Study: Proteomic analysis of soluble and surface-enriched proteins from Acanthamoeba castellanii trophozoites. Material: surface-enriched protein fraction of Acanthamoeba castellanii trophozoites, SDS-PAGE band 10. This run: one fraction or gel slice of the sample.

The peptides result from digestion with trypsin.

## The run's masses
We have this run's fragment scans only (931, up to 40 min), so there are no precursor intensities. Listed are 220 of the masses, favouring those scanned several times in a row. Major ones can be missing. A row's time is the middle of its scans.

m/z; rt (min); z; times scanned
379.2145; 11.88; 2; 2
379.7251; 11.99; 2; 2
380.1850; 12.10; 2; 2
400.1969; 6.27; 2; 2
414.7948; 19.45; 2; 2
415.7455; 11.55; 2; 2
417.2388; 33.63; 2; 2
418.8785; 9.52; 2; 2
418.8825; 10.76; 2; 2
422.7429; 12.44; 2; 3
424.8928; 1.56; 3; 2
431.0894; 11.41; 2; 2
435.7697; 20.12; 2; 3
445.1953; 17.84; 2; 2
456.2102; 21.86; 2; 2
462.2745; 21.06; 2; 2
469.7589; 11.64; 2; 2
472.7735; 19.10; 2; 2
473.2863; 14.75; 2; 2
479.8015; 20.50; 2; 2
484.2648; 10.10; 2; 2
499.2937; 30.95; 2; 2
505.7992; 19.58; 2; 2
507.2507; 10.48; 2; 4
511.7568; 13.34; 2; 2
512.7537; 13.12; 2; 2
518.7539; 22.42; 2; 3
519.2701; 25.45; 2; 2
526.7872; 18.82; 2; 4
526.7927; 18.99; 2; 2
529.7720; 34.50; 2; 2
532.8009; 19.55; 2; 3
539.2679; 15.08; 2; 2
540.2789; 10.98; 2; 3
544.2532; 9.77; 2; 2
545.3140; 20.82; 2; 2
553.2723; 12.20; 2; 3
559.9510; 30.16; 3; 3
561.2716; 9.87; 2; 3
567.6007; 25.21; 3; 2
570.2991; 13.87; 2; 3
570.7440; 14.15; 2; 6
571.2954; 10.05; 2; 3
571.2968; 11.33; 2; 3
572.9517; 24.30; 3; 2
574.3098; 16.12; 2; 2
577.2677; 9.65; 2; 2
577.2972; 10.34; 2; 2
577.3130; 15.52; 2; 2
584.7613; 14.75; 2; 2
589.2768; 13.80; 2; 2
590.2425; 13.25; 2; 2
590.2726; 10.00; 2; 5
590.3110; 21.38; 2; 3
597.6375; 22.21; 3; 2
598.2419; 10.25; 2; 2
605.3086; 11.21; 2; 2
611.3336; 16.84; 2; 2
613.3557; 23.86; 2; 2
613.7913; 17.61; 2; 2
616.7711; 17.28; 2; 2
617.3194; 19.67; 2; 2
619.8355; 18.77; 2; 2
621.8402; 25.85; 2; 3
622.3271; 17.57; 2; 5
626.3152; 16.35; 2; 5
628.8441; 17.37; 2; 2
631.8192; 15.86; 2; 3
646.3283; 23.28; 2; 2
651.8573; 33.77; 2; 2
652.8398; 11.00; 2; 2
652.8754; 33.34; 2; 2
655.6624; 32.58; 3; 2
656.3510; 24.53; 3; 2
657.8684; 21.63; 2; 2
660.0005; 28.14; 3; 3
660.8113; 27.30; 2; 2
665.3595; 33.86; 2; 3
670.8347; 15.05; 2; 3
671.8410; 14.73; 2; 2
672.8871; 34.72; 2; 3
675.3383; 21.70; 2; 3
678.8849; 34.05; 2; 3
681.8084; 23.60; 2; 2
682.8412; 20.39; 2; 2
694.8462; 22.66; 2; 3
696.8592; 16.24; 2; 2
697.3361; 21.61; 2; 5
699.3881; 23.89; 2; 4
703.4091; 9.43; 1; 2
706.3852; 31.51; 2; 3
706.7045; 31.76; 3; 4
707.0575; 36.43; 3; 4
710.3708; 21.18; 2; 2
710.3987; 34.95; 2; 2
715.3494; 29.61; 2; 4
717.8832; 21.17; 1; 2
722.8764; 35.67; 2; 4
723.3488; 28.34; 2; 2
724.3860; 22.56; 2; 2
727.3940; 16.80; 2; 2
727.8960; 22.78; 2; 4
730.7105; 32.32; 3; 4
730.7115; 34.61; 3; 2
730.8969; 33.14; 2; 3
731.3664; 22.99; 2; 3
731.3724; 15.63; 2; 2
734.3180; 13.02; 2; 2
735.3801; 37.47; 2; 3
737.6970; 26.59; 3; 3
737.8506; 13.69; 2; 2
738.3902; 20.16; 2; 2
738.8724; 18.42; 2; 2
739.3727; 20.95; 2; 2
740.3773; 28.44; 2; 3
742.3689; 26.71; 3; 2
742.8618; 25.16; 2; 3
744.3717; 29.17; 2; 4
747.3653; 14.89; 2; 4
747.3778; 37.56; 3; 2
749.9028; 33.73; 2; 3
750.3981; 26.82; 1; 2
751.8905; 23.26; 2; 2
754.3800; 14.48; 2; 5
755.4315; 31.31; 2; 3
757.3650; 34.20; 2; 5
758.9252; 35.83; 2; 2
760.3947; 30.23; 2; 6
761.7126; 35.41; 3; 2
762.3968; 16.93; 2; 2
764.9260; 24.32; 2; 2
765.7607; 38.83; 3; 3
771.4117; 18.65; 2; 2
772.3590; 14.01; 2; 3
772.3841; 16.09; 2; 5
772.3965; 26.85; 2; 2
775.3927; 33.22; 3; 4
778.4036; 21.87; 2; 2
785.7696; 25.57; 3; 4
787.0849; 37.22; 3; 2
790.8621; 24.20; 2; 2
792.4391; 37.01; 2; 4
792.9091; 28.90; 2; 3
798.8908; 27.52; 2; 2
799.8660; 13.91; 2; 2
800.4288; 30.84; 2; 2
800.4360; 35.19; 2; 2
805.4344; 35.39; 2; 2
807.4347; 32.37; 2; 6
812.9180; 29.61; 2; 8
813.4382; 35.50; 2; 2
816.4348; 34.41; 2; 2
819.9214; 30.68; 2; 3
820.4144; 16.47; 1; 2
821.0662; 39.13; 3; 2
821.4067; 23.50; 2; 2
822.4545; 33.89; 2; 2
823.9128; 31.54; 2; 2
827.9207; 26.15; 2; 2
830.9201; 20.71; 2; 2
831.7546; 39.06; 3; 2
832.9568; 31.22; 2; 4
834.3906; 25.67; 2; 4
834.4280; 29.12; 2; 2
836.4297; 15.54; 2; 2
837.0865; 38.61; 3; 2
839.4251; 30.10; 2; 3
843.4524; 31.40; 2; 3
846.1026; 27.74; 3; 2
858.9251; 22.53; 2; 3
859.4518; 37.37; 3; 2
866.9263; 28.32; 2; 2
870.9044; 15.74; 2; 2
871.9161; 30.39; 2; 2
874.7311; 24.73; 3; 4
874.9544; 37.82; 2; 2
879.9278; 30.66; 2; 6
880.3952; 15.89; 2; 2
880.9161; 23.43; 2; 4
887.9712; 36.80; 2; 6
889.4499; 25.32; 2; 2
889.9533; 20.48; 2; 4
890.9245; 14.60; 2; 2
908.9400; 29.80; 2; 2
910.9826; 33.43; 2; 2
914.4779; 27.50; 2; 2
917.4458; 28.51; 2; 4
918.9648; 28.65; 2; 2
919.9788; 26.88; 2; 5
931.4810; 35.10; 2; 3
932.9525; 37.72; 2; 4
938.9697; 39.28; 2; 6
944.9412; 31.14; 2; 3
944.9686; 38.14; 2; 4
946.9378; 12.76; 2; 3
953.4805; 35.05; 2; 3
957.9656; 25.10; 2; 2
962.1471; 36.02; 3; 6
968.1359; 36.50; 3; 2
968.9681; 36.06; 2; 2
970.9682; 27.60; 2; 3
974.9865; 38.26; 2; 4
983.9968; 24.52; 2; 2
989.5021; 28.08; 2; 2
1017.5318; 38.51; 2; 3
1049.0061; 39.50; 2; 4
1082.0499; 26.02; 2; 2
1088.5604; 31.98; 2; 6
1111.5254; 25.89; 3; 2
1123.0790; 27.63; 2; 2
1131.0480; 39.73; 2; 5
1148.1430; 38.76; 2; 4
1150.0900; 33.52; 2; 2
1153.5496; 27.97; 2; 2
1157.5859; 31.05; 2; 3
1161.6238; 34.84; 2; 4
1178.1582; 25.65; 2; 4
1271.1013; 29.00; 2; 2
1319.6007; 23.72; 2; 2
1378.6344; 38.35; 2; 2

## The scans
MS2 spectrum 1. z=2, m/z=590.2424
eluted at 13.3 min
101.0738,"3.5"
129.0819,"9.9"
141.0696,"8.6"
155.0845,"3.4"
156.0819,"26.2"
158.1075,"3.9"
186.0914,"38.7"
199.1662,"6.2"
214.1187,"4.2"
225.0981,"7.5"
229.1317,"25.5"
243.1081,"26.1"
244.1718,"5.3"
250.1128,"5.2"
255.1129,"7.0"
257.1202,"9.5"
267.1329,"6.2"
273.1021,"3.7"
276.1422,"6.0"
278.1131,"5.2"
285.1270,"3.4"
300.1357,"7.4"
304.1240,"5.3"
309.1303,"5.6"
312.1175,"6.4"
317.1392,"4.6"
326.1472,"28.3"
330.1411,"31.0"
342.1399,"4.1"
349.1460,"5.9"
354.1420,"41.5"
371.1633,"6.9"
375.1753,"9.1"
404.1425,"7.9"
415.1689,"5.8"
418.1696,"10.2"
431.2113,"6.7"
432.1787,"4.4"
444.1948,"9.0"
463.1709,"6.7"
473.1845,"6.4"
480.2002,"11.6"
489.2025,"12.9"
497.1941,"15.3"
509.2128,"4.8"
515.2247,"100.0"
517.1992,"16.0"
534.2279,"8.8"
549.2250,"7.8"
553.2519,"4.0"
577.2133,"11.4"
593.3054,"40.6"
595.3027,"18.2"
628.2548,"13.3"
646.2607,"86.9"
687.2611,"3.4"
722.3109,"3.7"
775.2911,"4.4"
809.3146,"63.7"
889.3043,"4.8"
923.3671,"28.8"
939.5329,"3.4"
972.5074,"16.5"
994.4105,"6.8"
Identified fragments: 156.0819 is y1 | 243.1081 is y2 | 330.1411 is y3 | 515.2247 is y5 | 646.2607 is y6 | 809.3146 is y7 | 923.3671 is y8 | 994.4105 is y9 | 186.0914 is b3 | 257.1202 is b4 | 371.1633 is b5 | 534.2279 is b6 | 722.3109 is b8 | 225.0981 is y2-H2O | 497.1941 is y5-H2O | 628.2548 is y6-H2O | 489.2025 is y9-NH3^2 | 354.1420 is b5-NH3 | 517.1992 is b6-NH3 | 101.0738 is a2 | 229.1317 is a4 | 278.1131 is internal NY | 349.1460 is internal ANY
Leading candidate: AGGANYMGQSSH (prob. 99%)

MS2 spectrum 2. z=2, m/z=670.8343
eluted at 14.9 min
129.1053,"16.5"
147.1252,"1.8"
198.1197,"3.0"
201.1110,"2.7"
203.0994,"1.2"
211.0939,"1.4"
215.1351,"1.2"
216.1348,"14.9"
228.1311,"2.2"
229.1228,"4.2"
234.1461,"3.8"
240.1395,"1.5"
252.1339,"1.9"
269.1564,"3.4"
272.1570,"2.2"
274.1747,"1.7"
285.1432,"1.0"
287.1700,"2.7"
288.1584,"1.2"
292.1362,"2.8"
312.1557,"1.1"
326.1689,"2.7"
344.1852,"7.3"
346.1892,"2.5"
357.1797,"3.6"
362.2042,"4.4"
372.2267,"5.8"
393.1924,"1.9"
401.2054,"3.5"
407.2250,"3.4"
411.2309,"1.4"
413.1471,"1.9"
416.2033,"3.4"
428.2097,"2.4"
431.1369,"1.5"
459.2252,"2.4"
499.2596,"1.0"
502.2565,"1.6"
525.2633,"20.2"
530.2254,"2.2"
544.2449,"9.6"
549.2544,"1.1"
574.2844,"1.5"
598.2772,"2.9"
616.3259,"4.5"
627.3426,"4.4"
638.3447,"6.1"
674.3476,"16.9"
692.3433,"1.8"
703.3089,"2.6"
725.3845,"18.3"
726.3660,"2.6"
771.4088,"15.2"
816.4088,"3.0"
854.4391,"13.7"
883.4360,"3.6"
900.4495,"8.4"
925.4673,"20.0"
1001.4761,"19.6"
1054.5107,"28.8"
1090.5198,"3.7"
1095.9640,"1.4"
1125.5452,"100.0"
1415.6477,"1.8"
Identified fragments: 234.1461 is y2 | 362.2042 is y3 | 525.2633 is y4 | 638.3447 is y5 | 725.3845 is y6 | 854.4391 is y7 | 925.4673 is y8 | 1054.5107 is y9 | 1125.5452 is y10 | 216.1348 is b2 | 287.1700 is b3 | 816.4088 is b8 | 129.1053 is y1-H2O | 344.1852 is y3-H2O | 198.1197 is b2-H2O | 269.1564 is b3-H2O | 598.2772 is b6-H2O | 1090.5198 is b10-NH3 | 401.2054 is internal AESL
Leading candidate: SKAEAESLYQSK (prob. 99%)

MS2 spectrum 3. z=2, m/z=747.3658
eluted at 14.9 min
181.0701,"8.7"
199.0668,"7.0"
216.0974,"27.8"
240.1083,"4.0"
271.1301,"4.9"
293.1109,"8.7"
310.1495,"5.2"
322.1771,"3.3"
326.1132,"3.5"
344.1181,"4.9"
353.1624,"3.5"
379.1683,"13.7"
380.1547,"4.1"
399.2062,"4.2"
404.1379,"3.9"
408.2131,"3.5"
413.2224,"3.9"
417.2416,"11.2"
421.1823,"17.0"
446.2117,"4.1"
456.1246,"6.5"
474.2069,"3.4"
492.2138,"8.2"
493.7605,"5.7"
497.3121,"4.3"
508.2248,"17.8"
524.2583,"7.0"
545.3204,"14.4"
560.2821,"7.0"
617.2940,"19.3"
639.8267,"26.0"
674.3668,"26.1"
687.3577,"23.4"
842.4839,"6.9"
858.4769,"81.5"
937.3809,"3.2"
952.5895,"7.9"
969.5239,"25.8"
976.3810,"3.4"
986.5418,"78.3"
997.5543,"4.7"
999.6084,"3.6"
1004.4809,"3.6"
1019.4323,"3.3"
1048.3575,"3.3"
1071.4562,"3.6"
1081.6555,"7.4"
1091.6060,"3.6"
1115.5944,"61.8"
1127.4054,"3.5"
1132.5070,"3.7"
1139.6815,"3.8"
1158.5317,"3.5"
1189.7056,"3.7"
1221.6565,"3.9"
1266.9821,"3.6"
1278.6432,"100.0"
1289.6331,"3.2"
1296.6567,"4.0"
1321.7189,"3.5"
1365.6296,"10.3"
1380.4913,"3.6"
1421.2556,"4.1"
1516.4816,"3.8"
Identified fragments: 417.2416 is y3 | 545.3204 is y4 | 674.3668 is y5 | 858.4769 is y7 | 986.5418 is y8 | 493.7605 is y8^2 | 1115.5944 is y9 | 1278.6432 is y10 | 639.8267 is y10^2 | 216.0974 is b2 | 379.1683 is b3 | 969.5239 is y8-NH3 | 199.0668 is b2-NH3 | 293.1109 is internal YE | 399.2062 is internal QNR
Leading candidate: SQYEQLAEQNRK (prob. 99%)

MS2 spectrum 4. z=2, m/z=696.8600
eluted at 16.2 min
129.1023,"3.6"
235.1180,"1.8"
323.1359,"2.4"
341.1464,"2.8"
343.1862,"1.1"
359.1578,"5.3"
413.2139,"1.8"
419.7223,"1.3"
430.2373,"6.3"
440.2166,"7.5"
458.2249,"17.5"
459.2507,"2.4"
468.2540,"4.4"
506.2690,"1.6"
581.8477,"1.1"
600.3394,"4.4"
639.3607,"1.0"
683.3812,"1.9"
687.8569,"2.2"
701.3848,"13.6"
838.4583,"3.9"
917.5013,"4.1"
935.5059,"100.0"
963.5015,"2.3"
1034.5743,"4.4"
Identified fragments: 430.2373 is y4 | 600.3394 is y6 | 701.3848 is y7 | 838.4583 is y8 | 419.7223 is y8^2 | 935.5059 is y9 | 468.2540 is y9^2 | 1034.5743 is y10 | 581.8477 is y11^2 | 639.3607 is y12^2 | 359.1578 is b3 | 458.2249 is b4 | 963.5015 is b9 | 413.2139 is y4-NH3 | 683.3812 is y7-H2O | 917.5013 is y9-H2O | 459.2507 is y9-H2O^2 | 341.1464 is b3-H2O | 440.2166 is b4-H2O | 687.8569 is parent-H2O^2 | 235.1180 is internal PH | 506.2690 is internal PHTGL
Leading candidate: DDKVPHTGLPGTR (prob. 99%)

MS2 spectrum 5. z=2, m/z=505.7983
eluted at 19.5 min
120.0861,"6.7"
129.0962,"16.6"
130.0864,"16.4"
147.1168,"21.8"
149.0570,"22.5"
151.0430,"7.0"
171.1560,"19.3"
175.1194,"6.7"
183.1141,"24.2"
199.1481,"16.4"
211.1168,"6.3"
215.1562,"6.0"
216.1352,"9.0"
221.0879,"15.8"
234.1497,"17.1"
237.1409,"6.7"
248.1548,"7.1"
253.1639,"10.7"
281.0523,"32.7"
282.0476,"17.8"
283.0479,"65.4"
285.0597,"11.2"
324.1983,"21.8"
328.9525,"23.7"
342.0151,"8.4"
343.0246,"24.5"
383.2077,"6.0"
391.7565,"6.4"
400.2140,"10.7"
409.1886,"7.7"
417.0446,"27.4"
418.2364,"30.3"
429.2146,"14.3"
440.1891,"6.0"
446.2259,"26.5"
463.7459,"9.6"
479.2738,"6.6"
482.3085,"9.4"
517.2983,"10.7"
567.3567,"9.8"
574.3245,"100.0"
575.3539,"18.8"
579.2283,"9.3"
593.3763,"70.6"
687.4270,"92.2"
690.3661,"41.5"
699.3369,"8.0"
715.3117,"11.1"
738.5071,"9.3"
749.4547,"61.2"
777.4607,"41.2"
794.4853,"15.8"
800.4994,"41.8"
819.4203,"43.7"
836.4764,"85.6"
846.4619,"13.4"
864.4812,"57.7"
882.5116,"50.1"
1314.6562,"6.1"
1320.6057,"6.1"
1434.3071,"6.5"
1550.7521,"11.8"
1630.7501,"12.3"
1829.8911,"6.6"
Identified fragments: 147.1168 is y1 | 234.1497 is y2 | 418.2364 is y4 | 574.3245 is y5 | 687.4270 is y6 | 800.4994 is y7 | 211.1168 is b2 | 324.1983 is b3 | 593.3763 is b5 | 777.4607 is b7 | 864.4812 is b8 | 130.0864 is y1-NH3 | 216.1352 is y2-H2O | 400.2140 is y4-H2O | 391.7565 is y7-H2O^2 | 882.5116 is y8-NH3 | 575.3539 is b5-H2O | 846.4619 is b8-H2O | 183.1141 is a2
Leading candidate: [-17.0265]-QVLIRPSSK (prob. 99%)

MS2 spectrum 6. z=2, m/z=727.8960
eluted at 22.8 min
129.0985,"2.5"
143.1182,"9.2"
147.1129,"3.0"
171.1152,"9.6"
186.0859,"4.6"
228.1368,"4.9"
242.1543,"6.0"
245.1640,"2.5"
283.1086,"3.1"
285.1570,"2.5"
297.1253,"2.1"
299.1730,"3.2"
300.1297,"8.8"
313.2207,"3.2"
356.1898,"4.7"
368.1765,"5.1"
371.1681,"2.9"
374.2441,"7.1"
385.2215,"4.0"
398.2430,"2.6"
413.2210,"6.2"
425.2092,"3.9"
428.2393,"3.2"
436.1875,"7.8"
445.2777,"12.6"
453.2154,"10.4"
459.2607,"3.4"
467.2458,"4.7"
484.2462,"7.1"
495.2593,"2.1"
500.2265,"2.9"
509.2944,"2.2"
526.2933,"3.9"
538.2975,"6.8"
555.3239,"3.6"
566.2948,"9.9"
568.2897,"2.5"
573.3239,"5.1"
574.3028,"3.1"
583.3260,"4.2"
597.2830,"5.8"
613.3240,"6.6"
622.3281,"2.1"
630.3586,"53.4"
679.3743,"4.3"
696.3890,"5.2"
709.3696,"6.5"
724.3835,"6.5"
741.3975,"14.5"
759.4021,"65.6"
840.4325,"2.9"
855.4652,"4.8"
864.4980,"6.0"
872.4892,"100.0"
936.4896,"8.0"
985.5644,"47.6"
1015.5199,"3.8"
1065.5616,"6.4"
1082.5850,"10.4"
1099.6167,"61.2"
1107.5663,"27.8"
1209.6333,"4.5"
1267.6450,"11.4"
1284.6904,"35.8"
Identified fragments: 147.1129 is y1 | 374.2441 is y3 | 445.2777 is y4 | 573.3239 is y5 | 630.3586 is y6 | 759.4021 is y7 | 872.4892 is y8 | 985.5644 is y9 | 1099.6167 is y10 | 1284.6904 is y12 | 171.1152 is b2 | 228.1368 is b3 | 356.1898 is b4 | 583.3260 is b6 | 696.3890 is b7 | 428.2393 is y4-NH3 | 613.3240 is y6-NH3 | 741.3975 is y7-H2O | 855.4652 is y8-NH3 | 1082.5850 is y10-NH3 | 1209.6333 is y11-H2O | 1267.6450 is y12-NH3 | 453.2154 is b5-NH3 | 566.2948 is b6-NH3 | 679.3743 is b7-NH3 | 143.1182 is a2 | 555.3239 is a6 | 186.0859 is internal GQ | 285.1570 is internal VGQ | 299.1730 is internal ANL | 300.1297 is internal GQN | 371.1681 is internal GQAN | 413.2210 is internal GQNL
Leading candidate: AVGQNLLEGQANLK (prob. 99%)

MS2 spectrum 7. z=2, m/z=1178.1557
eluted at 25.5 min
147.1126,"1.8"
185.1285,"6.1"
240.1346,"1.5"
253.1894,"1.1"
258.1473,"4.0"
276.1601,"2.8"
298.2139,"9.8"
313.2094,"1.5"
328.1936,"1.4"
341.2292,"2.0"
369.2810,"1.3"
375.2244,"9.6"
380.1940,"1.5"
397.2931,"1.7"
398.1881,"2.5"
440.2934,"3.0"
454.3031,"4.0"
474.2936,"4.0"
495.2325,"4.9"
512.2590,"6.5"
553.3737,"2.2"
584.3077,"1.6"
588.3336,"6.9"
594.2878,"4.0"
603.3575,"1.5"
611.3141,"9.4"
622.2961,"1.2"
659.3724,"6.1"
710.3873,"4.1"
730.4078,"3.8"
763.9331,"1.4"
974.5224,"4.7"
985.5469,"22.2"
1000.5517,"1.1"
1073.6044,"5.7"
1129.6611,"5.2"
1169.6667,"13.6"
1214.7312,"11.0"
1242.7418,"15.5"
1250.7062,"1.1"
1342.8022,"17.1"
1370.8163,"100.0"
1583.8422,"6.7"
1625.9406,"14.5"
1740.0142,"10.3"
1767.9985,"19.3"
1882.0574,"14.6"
Identified fragments: 147.1126 is y1 | 276.1601 is y2 | 375.2244 is y3 | 474.2936 is y4 | 588.3336 is y5 | 659.3724 is y6 | 730.4078 is y7 | 985.5469 is y10 | 185.1285 is b2 | 298.2139 is b3 | 1129.6611 is b10 | 1242.7418 is b11 | 1370.8163 is b12 | 1625.9406 is b15 | 1767.9985 is b17 | 1882.0574 is b18 | 258.1473 is y2-H2O | 1342.8022 is a12 | 1740.0142 is a17 | 1169.6667 is parent-NH3^2
Leading candidate: AILIGVYNE[+14.0157]K[+14.0157]IQPGTAANVVEK (prob. 85%)

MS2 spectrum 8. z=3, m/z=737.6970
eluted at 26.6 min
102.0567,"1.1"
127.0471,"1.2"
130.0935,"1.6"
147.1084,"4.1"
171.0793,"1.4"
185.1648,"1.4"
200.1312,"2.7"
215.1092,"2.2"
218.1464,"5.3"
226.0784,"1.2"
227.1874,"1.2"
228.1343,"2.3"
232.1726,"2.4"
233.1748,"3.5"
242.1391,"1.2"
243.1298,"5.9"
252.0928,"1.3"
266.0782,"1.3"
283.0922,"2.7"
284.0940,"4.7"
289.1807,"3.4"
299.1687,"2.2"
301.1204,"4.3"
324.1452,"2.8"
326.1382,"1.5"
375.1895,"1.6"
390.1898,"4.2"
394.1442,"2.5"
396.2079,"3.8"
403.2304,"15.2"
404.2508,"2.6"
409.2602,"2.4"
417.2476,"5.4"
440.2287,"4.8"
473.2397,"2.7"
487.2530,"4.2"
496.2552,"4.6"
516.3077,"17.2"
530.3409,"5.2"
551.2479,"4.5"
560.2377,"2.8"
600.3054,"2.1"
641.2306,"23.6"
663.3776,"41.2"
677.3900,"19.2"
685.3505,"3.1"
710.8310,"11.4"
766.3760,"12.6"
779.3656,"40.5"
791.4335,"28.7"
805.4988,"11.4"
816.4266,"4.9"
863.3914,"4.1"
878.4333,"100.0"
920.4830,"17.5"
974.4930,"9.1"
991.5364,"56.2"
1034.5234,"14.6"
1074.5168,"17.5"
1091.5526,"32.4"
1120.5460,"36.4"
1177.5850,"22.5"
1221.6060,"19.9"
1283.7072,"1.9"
Identified fragments: 147.1084 is y1 | 218.1464 is y2 | 289.1807 is y3 | 403.2304 is y4 | 516.3077 is y5 | 663.3776 is y6 | 791.4335 is y7 | 396.2079 is y7^2 | 920.4830 is y8 | 1034.5234 is y9 | 1091.5526 is y10 | 551.2479 is b5 | 779.3656 is b7 | 390.1898 is b7^2 | 878.4333 is b8 | 991.5364 is b9 | 496.2552 is b9^2 | 1120.5460 is b10 | 1177.5850 is b11 | 710.8310 is b13^2 | 1074.5168 is y10-NH3 | 974.4930 is b9-NH3 | 487.2530 is b9-H2O^2 | 766.3760 is b14-NH3^2 | 228.1343 is internal NI | 243.1298 is internal LE | 299.1687 is internal INA | 102.0567 is imm. E
Leading candidate: LGEHNIDVLEGNEQFINAAK (prob. 99%)

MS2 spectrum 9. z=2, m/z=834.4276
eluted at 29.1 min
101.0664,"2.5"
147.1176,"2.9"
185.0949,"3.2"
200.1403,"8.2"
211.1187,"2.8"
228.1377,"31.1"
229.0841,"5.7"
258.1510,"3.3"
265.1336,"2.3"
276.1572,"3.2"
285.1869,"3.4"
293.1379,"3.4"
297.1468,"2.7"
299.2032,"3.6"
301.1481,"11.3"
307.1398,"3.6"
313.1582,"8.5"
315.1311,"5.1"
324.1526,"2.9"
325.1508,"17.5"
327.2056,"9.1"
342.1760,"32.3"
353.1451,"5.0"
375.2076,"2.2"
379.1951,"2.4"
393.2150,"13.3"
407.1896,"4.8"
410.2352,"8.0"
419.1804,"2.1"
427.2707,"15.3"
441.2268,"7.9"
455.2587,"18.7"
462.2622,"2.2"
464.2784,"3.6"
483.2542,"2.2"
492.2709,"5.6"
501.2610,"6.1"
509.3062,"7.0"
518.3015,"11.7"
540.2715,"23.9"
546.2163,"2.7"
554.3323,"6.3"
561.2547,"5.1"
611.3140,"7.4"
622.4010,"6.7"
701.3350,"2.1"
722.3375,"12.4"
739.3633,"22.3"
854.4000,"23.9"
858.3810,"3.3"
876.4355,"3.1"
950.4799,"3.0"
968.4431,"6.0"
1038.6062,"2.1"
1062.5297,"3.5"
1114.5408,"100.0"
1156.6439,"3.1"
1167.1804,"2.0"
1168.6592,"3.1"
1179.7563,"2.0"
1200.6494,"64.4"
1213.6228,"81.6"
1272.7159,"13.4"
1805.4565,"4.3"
Identified fragments: 147.1176 is y1 | 276.1572 is y2 | 540.2715 is y4 | 611.3140 is y5 | 739.3633 is y6 | 854.4000 is y7 | 1114.5408 is y9 | 1213.6228 is y10 | 228.1377 is b2 | 342.1760 is b3 | 455.2587 is b4 | 554.3323 is b5 | 258.1510 is y2-H2O | 722.3375 is y6-NH3 | 419.1804 is y7-NH3^2 | 325.1508 is b3-NH3 | 200.1403 is a2 | 427.2707 is a4 | 301.1481 is internal QAT | 315.1311 is internal DQA | 327.2056 is internal NLV
Leading candidate: LNNLVLFDQATYEK (prob. 99%)

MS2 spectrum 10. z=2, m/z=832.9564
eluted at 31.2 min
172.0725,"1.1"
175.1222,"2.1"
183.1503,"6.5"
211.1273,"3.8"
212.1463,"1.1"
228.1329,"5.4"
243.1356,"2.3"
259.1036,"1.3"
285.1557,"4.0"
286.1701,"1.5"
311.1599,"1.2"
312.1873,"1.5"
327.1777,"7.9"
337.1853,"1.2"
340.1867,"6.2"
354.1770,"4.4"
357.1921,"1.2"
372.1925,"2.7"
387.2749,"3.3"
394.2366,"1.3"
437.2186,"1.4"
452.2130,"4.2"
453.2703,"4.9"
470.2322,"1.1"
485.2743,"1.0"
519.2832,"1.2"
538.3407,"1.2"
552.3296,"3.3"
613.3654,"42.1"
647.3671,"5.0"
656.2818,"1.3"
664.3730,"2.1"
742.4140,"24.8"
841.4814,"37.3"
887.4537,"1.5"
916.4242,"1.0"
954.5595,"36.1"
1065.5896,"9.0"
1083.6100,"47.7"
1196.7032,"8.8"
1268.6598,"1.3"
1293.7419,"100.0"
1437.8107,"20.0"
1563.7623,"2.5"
Identified fragments: 175.1222 is y1 | 387.2749 is y3 | 613.3654 is y5 | 742.4140 is y6 | 841.4814 is y7 | 954.5595 is y8 | 1083.6100 is y9 | 1196.7032 is y10 | 1293.7419 is y11 | 647.3671 is y11^2 | 1437.8107 is y13 | 228.1329 is b2 | 285.1557 is b3 | 372.1925 is b4 | 1065.5896 is y9-H2O | 354.1770 is b4-H2O | 452.2130 is b5-NH3 | 172.0725 is internal NG | 243.1356 is internal IE | 259.1036 is internal NGS | 340.1867 is internal PIE | 453.2703 is internal PIEL
Leading candidate: INGSPIELVEPEVLR (prob. 99%)

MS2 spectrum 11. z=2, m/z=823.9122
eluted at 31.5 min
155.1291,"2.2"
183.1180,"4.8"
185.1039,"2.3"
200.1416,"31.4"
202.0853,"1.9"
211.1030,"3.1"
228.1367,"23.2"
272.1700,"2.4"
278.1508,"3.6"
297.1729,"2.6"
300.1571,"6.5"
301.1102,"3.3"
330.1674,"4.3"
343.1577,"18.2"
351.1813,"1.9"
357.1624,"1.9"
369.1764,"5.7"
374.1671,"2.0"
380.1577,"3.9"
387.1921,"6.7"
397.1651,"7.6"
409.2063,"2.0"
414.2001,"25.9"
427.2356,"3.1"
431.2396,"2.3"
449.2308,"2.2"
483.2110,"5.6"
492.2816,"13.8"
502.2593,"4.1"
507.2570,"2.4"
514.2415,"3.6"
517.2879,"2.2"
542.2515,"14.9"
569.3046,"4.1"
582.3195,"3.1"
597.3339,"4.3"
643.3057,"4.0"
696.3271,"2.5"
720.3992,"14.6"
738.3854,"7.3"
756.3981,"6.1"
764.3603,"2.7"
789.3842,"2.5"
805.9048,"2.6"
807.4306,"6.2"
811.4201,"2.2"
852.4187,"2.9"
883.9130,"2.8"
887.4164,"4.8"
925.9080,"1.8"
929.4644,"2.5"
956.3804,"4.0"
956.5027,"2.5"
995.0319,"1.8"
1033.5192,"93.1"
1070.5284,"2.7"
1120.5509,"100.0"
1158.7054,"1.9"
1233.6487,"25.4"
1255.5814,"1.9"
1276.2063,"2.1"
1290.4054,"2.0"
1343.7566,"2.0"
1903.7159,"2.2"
Identified fragments: 278.1508 is y2 | 492.2816 is y4 | 720.3992 is y6 | 1033.5192 is y9 | 1120.5509 is y10 | 1233.6487 is y11 | 228.1367 is b2 | 343.1577 is b3 | 414.2001 is b4 | 409.2063 is y7-H2O^2 | 211.1030 is b2-NH3 | 397.1651 is b4-NH3 | 200.1416 is a2 | 300.1571 is internal IDA | 330.1674 is internal TDL | 387.1921 is internal DALS | 542.2515 is internal PTDLD
Leading candidate: NIDALSPTDLDTLMK (prob. 99%)

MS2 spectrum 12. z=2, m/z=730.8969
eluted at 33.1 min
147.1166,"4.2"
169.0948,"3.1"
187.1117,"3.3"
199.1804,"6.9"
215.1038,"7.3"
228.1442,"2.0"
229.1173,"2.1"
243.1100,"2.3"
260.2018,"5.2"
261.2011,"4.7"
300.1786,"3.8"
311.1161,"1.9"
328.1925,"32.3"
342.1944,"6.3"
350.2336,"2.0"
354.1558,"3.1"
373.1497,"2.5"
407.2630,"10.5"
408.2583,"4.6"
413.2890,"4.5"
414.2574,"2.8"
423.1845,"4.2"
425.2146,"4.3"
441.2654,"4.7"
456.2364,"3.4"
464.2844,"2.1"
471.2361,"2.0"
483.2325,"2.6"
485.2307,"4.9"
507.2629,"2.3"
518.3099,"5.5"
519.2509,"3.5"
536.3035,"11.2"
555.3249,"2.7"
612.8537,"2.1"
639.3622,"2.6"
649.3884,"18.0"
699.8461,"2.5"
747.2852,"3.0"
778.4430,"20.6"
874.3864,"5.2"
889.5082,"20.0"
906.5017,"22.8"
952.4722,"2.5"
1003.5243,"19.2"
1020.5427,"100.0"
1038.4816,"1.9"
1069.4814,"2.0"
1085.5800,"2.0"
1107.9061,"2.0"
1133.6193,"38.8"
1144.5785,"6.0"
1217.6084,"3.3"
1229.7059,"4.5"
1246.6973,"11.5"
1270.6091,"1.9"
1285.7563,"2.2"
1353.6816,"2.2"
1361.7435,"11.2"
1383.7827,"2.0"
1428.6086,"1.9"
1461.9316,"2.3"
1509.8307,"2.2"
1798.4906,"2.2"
Identified fragments: 147.1166 is y1 | 260.2018 is y2 | 407.2630 is y3 | 536.3035 is y4 | 649.3884 is y5 | 778.4430 is y6 | 906.5017 is y7 | 1020.5427 is y8 | 1133.6193 is y9 | 1246.6973 is y10 | 1361.7435 is y11 | 215.1038 is b2 | 328.1925 is b3 | 441.2654 is b4 | 555.3249 is b5 | 518.3099 is y4-H2O | 1003.5243 is y8-NH3 | 1229.7059 is y10-NH3 | 187.1117 is a2 | 229.1173 is internal DL | 243.1100 is internal NQ | 519.2509 is internal EIEF
Leading candidate: VDLLNQEIEFLK (prob. 99%)

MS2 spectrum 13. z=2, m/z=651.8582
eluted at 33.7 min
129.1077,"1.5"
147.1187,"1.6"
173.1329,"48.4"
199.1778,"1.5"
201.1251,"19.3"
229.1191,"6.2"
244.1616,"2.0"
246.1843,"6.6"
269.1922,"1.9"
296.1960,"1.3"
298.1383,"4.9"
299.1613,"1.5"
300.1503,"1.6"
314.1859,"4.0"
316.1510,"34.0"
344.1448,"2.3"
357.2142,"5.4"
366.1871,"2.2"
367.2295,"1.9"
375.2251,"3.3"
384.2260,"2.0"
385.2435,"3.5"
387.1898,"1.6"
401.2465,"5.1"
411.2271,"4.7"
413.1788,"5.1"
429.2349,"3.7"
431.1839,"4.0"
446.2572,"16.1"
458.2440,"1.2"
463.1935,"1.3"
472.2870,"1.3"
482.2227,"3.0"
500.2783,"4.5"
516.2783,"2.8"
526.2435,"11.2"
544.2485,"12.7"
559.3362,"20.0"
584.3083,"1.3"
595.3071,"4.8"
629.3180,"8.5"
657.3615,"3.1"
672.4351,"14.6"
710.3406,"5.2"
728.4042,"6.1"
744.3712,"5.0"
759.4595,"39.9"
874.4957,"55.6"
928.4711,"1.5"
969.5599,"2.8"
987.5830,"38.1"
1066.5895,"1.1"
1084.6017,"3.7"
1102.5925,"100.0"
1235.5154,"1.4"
Identified fragments: 246.1843 is y2 | 375.2251 is y3 | 446.2572 is y4 | 559.3362 is y5 | 672.4351 is y6 | 759.4595 is y7 | 874.4957 is y8 | 987.5830 is y9 | 1102.5925 is y10 | 201.1251 is b2 | 316.1510 is b3 | 429.2349 is b4 | 544.2485 is b5 | 744.3712 is b7 | 928.4711 is b9 | 357.2142 is y3-H2O | 969.5599 is y9-H2O | 1084.6017 is y10-H2O | 298.1383 is b3-H2O | 411.2271 is b4-H2O | 526.2435 is b5-H2O | 173.1329 is a2 | 401.2465 is a4 | 229.1191 is internal LD | 300.1503 is internal AEV | 344.1448 is internal DLD | 385.2435 is internal SIIA | 431.1839 is internal DLDS
Leading candidate: SLDLDSIIAEVK (prob. 99%)

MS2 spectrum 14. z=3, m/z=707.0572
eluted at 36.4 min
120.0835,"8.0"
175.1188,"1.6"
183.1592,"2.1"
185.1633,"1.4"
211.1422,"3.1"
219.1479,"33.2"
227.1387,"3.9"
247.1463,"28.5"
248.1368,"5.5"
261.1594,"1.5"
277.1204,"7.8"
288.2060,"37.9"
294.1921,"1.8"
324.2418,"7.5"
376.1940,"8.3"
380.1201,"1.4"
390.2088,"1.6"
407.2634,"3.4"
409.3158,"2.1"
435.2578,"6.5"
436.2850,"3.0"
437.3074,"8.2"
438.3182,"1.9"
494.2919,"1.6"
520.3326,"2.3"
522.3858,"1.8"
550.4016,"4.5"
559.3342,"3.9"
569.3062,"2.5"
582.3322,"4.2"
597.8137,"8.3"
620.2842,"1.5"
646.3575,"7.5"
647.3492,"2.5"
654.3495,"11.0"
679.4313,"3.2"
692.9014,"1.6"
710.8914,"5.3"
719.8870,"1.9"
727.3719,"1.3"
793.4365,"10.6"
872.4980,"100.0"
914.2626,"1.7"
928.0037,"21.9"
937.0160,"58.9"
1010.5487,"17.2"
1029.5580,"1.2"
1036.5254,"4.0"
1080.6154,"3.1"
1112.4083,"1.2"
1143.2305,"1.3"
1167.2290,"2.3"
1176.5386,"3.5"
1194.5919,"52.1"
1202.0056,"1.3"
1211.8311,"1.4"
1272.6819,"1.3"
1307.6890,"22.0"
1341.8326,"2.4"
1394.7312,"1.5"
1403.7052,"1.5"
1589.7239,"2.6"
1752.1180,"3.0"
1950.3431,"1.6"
Identified fragments: 175.1188 is y1 | 288.2060 is y2 | 559.3342 is y5 | 646.3575 is y6 | 793.4365 is y7 | 1036.5254 is y9 | 569.3062 is y10^2 | 1194.5919 is y11 | 597.8137 is y11^2 | 1307.6890 is y12 | 654.3495 is y12^2 | 710.8914 is y13^2 | 872.4980 is y16^2 | 937.0160 is y17^2 | 1010.5487 is y18^2 | 247.1463 is b2 | 376.1940 is b3 | 1403.7052 is y13-NH3 | 928.0037 is y17-H2O^2 | 219.1479 is a2 | 211.1422 is internal PI | 277.1204 is internal FE | 437.3074 is internal PILL | 550.4016 is internal PILLL | 120.0835 is imm. F | 438.3182 is internal PILL iso1
Leading candidate: VFEPILLLGTDKFSGVDIR (prob. 99%)

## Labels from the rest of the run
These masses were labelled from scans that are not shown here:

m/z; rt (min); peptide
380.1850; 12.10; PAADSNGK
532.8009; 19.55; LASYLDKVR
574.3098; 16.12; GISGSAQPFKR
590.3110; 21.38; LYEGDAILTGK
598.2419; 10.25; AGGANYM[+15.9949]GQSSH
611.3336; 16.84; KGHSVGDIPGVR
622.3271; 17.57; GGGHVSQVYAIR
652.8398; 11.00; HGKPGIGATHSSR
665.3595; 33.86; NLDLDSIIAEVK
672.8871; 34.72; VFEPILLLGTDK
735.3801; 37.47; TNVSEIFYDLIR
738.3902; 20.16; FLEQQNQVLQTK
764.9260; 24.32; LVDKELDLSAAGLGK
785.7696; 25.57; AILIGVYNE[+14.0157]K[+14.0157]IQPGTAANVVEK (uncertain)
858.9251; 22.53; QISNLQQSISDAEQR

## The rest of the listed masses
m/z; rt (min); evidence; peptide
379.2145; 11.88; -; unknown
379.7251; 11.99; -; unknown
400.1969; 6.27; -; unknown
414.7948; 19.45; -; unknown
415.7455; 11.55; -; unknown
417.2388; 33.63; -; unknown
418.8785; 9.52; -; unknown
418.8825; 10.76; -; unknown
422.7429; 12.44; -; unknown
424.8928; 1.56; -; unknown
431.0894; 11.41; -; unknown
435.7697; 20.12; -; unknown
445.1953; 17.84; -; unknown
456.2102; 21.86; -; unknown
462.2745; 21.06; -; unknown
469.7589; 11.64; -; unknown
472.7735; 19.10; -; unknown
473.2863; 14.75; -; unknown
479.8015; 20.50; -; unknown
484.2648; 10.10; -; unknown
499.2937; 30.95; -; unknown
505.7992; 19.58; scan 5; [-17.0265]-QVLIRPSSK
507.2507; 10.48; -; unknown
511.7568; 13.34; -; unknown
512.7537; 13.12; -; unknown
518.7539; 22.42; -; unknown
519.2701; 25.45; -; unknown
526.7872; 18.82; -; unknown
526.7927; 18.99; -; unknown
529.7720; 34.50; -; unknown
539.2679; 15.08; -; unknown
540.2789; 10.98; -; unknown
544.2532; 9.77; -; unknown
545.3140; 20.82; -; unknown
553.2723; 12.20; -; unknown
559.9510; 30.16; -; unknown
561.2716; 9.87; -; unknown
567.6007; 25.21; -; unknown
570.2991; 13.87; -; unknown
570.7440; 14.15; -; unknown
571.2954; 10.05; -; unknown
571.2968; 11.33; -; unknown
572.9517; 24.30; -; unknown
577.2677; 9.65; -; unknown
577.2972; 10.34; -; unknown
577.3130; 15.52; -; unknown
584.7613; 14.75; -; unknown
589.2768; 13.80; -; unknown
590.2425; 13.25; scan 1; AGGANYMGQSSH
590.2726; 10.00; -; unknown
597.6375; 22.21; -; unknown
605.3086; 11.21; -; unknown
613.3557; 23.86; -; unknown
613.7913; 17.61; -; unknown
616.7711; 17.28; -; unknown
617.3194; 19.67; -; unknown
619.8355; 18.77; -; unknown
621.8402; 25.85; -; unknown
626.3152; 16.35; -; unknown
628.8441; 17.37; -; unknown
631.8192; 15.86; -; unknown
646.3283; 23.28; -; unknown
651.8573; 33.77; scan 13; SLDLDSIIAEVK
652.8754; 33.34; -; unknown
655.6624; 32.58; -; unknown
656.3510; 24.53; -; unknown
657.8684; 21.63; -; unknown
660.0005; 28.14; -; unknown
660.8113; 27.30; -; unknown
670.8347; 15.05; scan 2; SKAEAESLYQSK
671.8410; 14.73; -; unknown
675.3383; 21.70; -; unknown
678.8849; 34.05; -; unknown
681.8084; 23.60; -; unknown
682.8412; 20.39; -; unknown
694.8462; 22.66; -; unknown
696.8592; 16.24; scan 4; DDKVPHTGLPGTR
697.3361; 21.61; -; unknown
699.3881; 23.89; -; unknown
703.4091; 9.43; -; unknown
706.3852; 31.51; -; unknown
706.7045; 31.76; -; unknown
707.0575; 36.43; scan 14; VFEPILLLGTDKFSGVDIR
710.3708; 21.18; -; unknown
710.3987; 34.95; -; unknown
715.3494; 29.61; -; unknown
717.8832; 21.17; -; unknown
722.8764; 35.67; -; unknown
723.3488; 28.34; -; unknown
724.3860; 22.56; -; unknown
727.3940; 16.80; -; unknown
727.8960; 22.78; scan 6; AVGQNLLEGQANLK
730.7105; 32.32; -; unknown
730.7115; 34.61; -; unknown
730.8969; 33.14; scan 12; VDLLNQEIEFLK
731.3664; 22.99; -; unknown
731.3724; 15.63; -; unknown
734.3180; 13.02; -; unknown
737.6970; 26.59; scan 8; LGEHNIDVLEGNEQFINAAK
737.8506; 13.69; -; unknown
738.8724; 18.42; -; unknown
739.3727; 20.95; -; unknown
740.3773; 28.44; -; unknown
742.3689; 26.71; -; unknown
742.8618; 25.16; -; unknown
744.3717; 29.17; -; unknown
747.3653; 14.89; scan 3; SQYEQLAEQNRK
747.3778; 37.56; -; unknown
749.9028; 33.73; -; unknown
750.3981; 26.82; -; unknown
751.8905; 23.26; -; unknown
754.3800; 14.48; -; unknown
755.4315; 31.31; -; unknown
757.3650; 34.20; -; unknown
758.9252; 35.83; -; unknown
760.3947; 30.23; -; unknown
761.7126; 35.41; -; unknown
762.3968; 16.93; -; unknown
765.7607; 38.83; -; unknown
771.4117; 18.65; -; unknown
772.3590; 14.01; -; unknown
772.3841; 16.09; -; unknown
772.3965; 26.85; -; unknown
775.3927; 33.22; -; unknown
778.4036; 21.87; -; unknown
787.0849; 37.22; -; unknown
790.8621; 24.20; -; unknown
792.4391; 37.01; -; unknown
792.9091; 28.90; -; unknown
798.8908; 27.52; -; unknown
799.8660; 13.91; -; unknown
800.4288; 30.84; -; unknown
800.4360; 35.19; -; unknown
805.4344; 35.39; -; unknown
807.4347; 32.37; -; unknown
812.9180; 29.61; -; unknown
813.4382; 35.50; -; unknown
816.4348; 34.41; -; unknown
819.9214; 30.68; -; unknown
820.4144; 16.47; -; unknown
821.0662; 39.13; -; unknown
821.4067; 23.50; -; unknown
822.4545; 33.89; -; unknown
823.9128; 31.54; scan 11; NIDALSPTDLDTLMK
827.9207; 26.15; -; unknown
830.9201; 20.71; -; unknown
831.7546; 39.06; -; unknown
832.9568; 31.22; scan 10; INGSPIELVEPEVLR
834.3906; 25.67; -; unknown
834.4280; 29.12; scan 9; LNNLVLFDQATYEK
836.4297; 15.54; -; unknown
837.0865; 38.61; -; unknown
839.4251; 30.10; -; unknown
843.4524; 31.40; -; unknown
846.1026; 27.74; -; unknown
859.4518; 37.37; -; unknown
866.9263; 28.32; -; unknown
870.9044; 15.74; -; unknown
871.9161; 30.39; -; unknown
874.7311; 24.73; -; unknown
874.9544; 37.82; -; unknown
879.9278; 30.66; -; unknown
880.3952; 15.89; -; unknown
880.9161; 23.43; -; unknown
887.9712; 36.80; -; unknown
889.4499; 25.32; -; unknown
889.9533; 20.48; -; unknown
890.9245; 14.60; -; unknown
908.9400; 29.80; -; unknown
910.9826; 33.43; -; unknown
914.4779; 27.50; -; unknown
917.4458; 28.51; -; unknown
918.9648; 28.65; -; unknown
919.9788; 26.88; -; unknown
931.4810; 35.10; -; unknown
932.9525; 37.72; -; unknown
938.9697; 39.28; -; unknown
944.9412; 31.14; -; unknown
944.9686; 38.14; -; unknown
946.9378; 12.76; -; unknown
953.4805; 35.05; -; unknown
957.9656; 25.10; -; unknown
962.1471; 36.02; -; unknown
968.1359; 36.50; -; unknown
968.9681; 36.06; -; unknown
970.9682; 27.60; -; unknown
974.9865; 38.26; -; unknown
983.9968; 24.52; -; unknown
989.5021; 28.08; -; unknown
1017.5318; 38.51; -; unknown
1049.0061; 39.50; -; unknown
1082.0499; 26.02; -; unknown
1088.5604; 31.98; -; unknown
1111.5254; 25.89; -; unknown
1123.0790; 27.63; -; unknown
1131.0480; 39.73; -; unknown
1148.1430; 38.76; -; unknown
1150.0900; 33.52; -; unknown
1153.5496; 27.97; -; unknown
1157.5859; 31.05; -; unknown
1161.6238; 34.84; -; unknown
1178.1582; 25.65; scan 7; AILIGVYNE[+14.0157]K[+14.0157]IQPGTAANVVEK
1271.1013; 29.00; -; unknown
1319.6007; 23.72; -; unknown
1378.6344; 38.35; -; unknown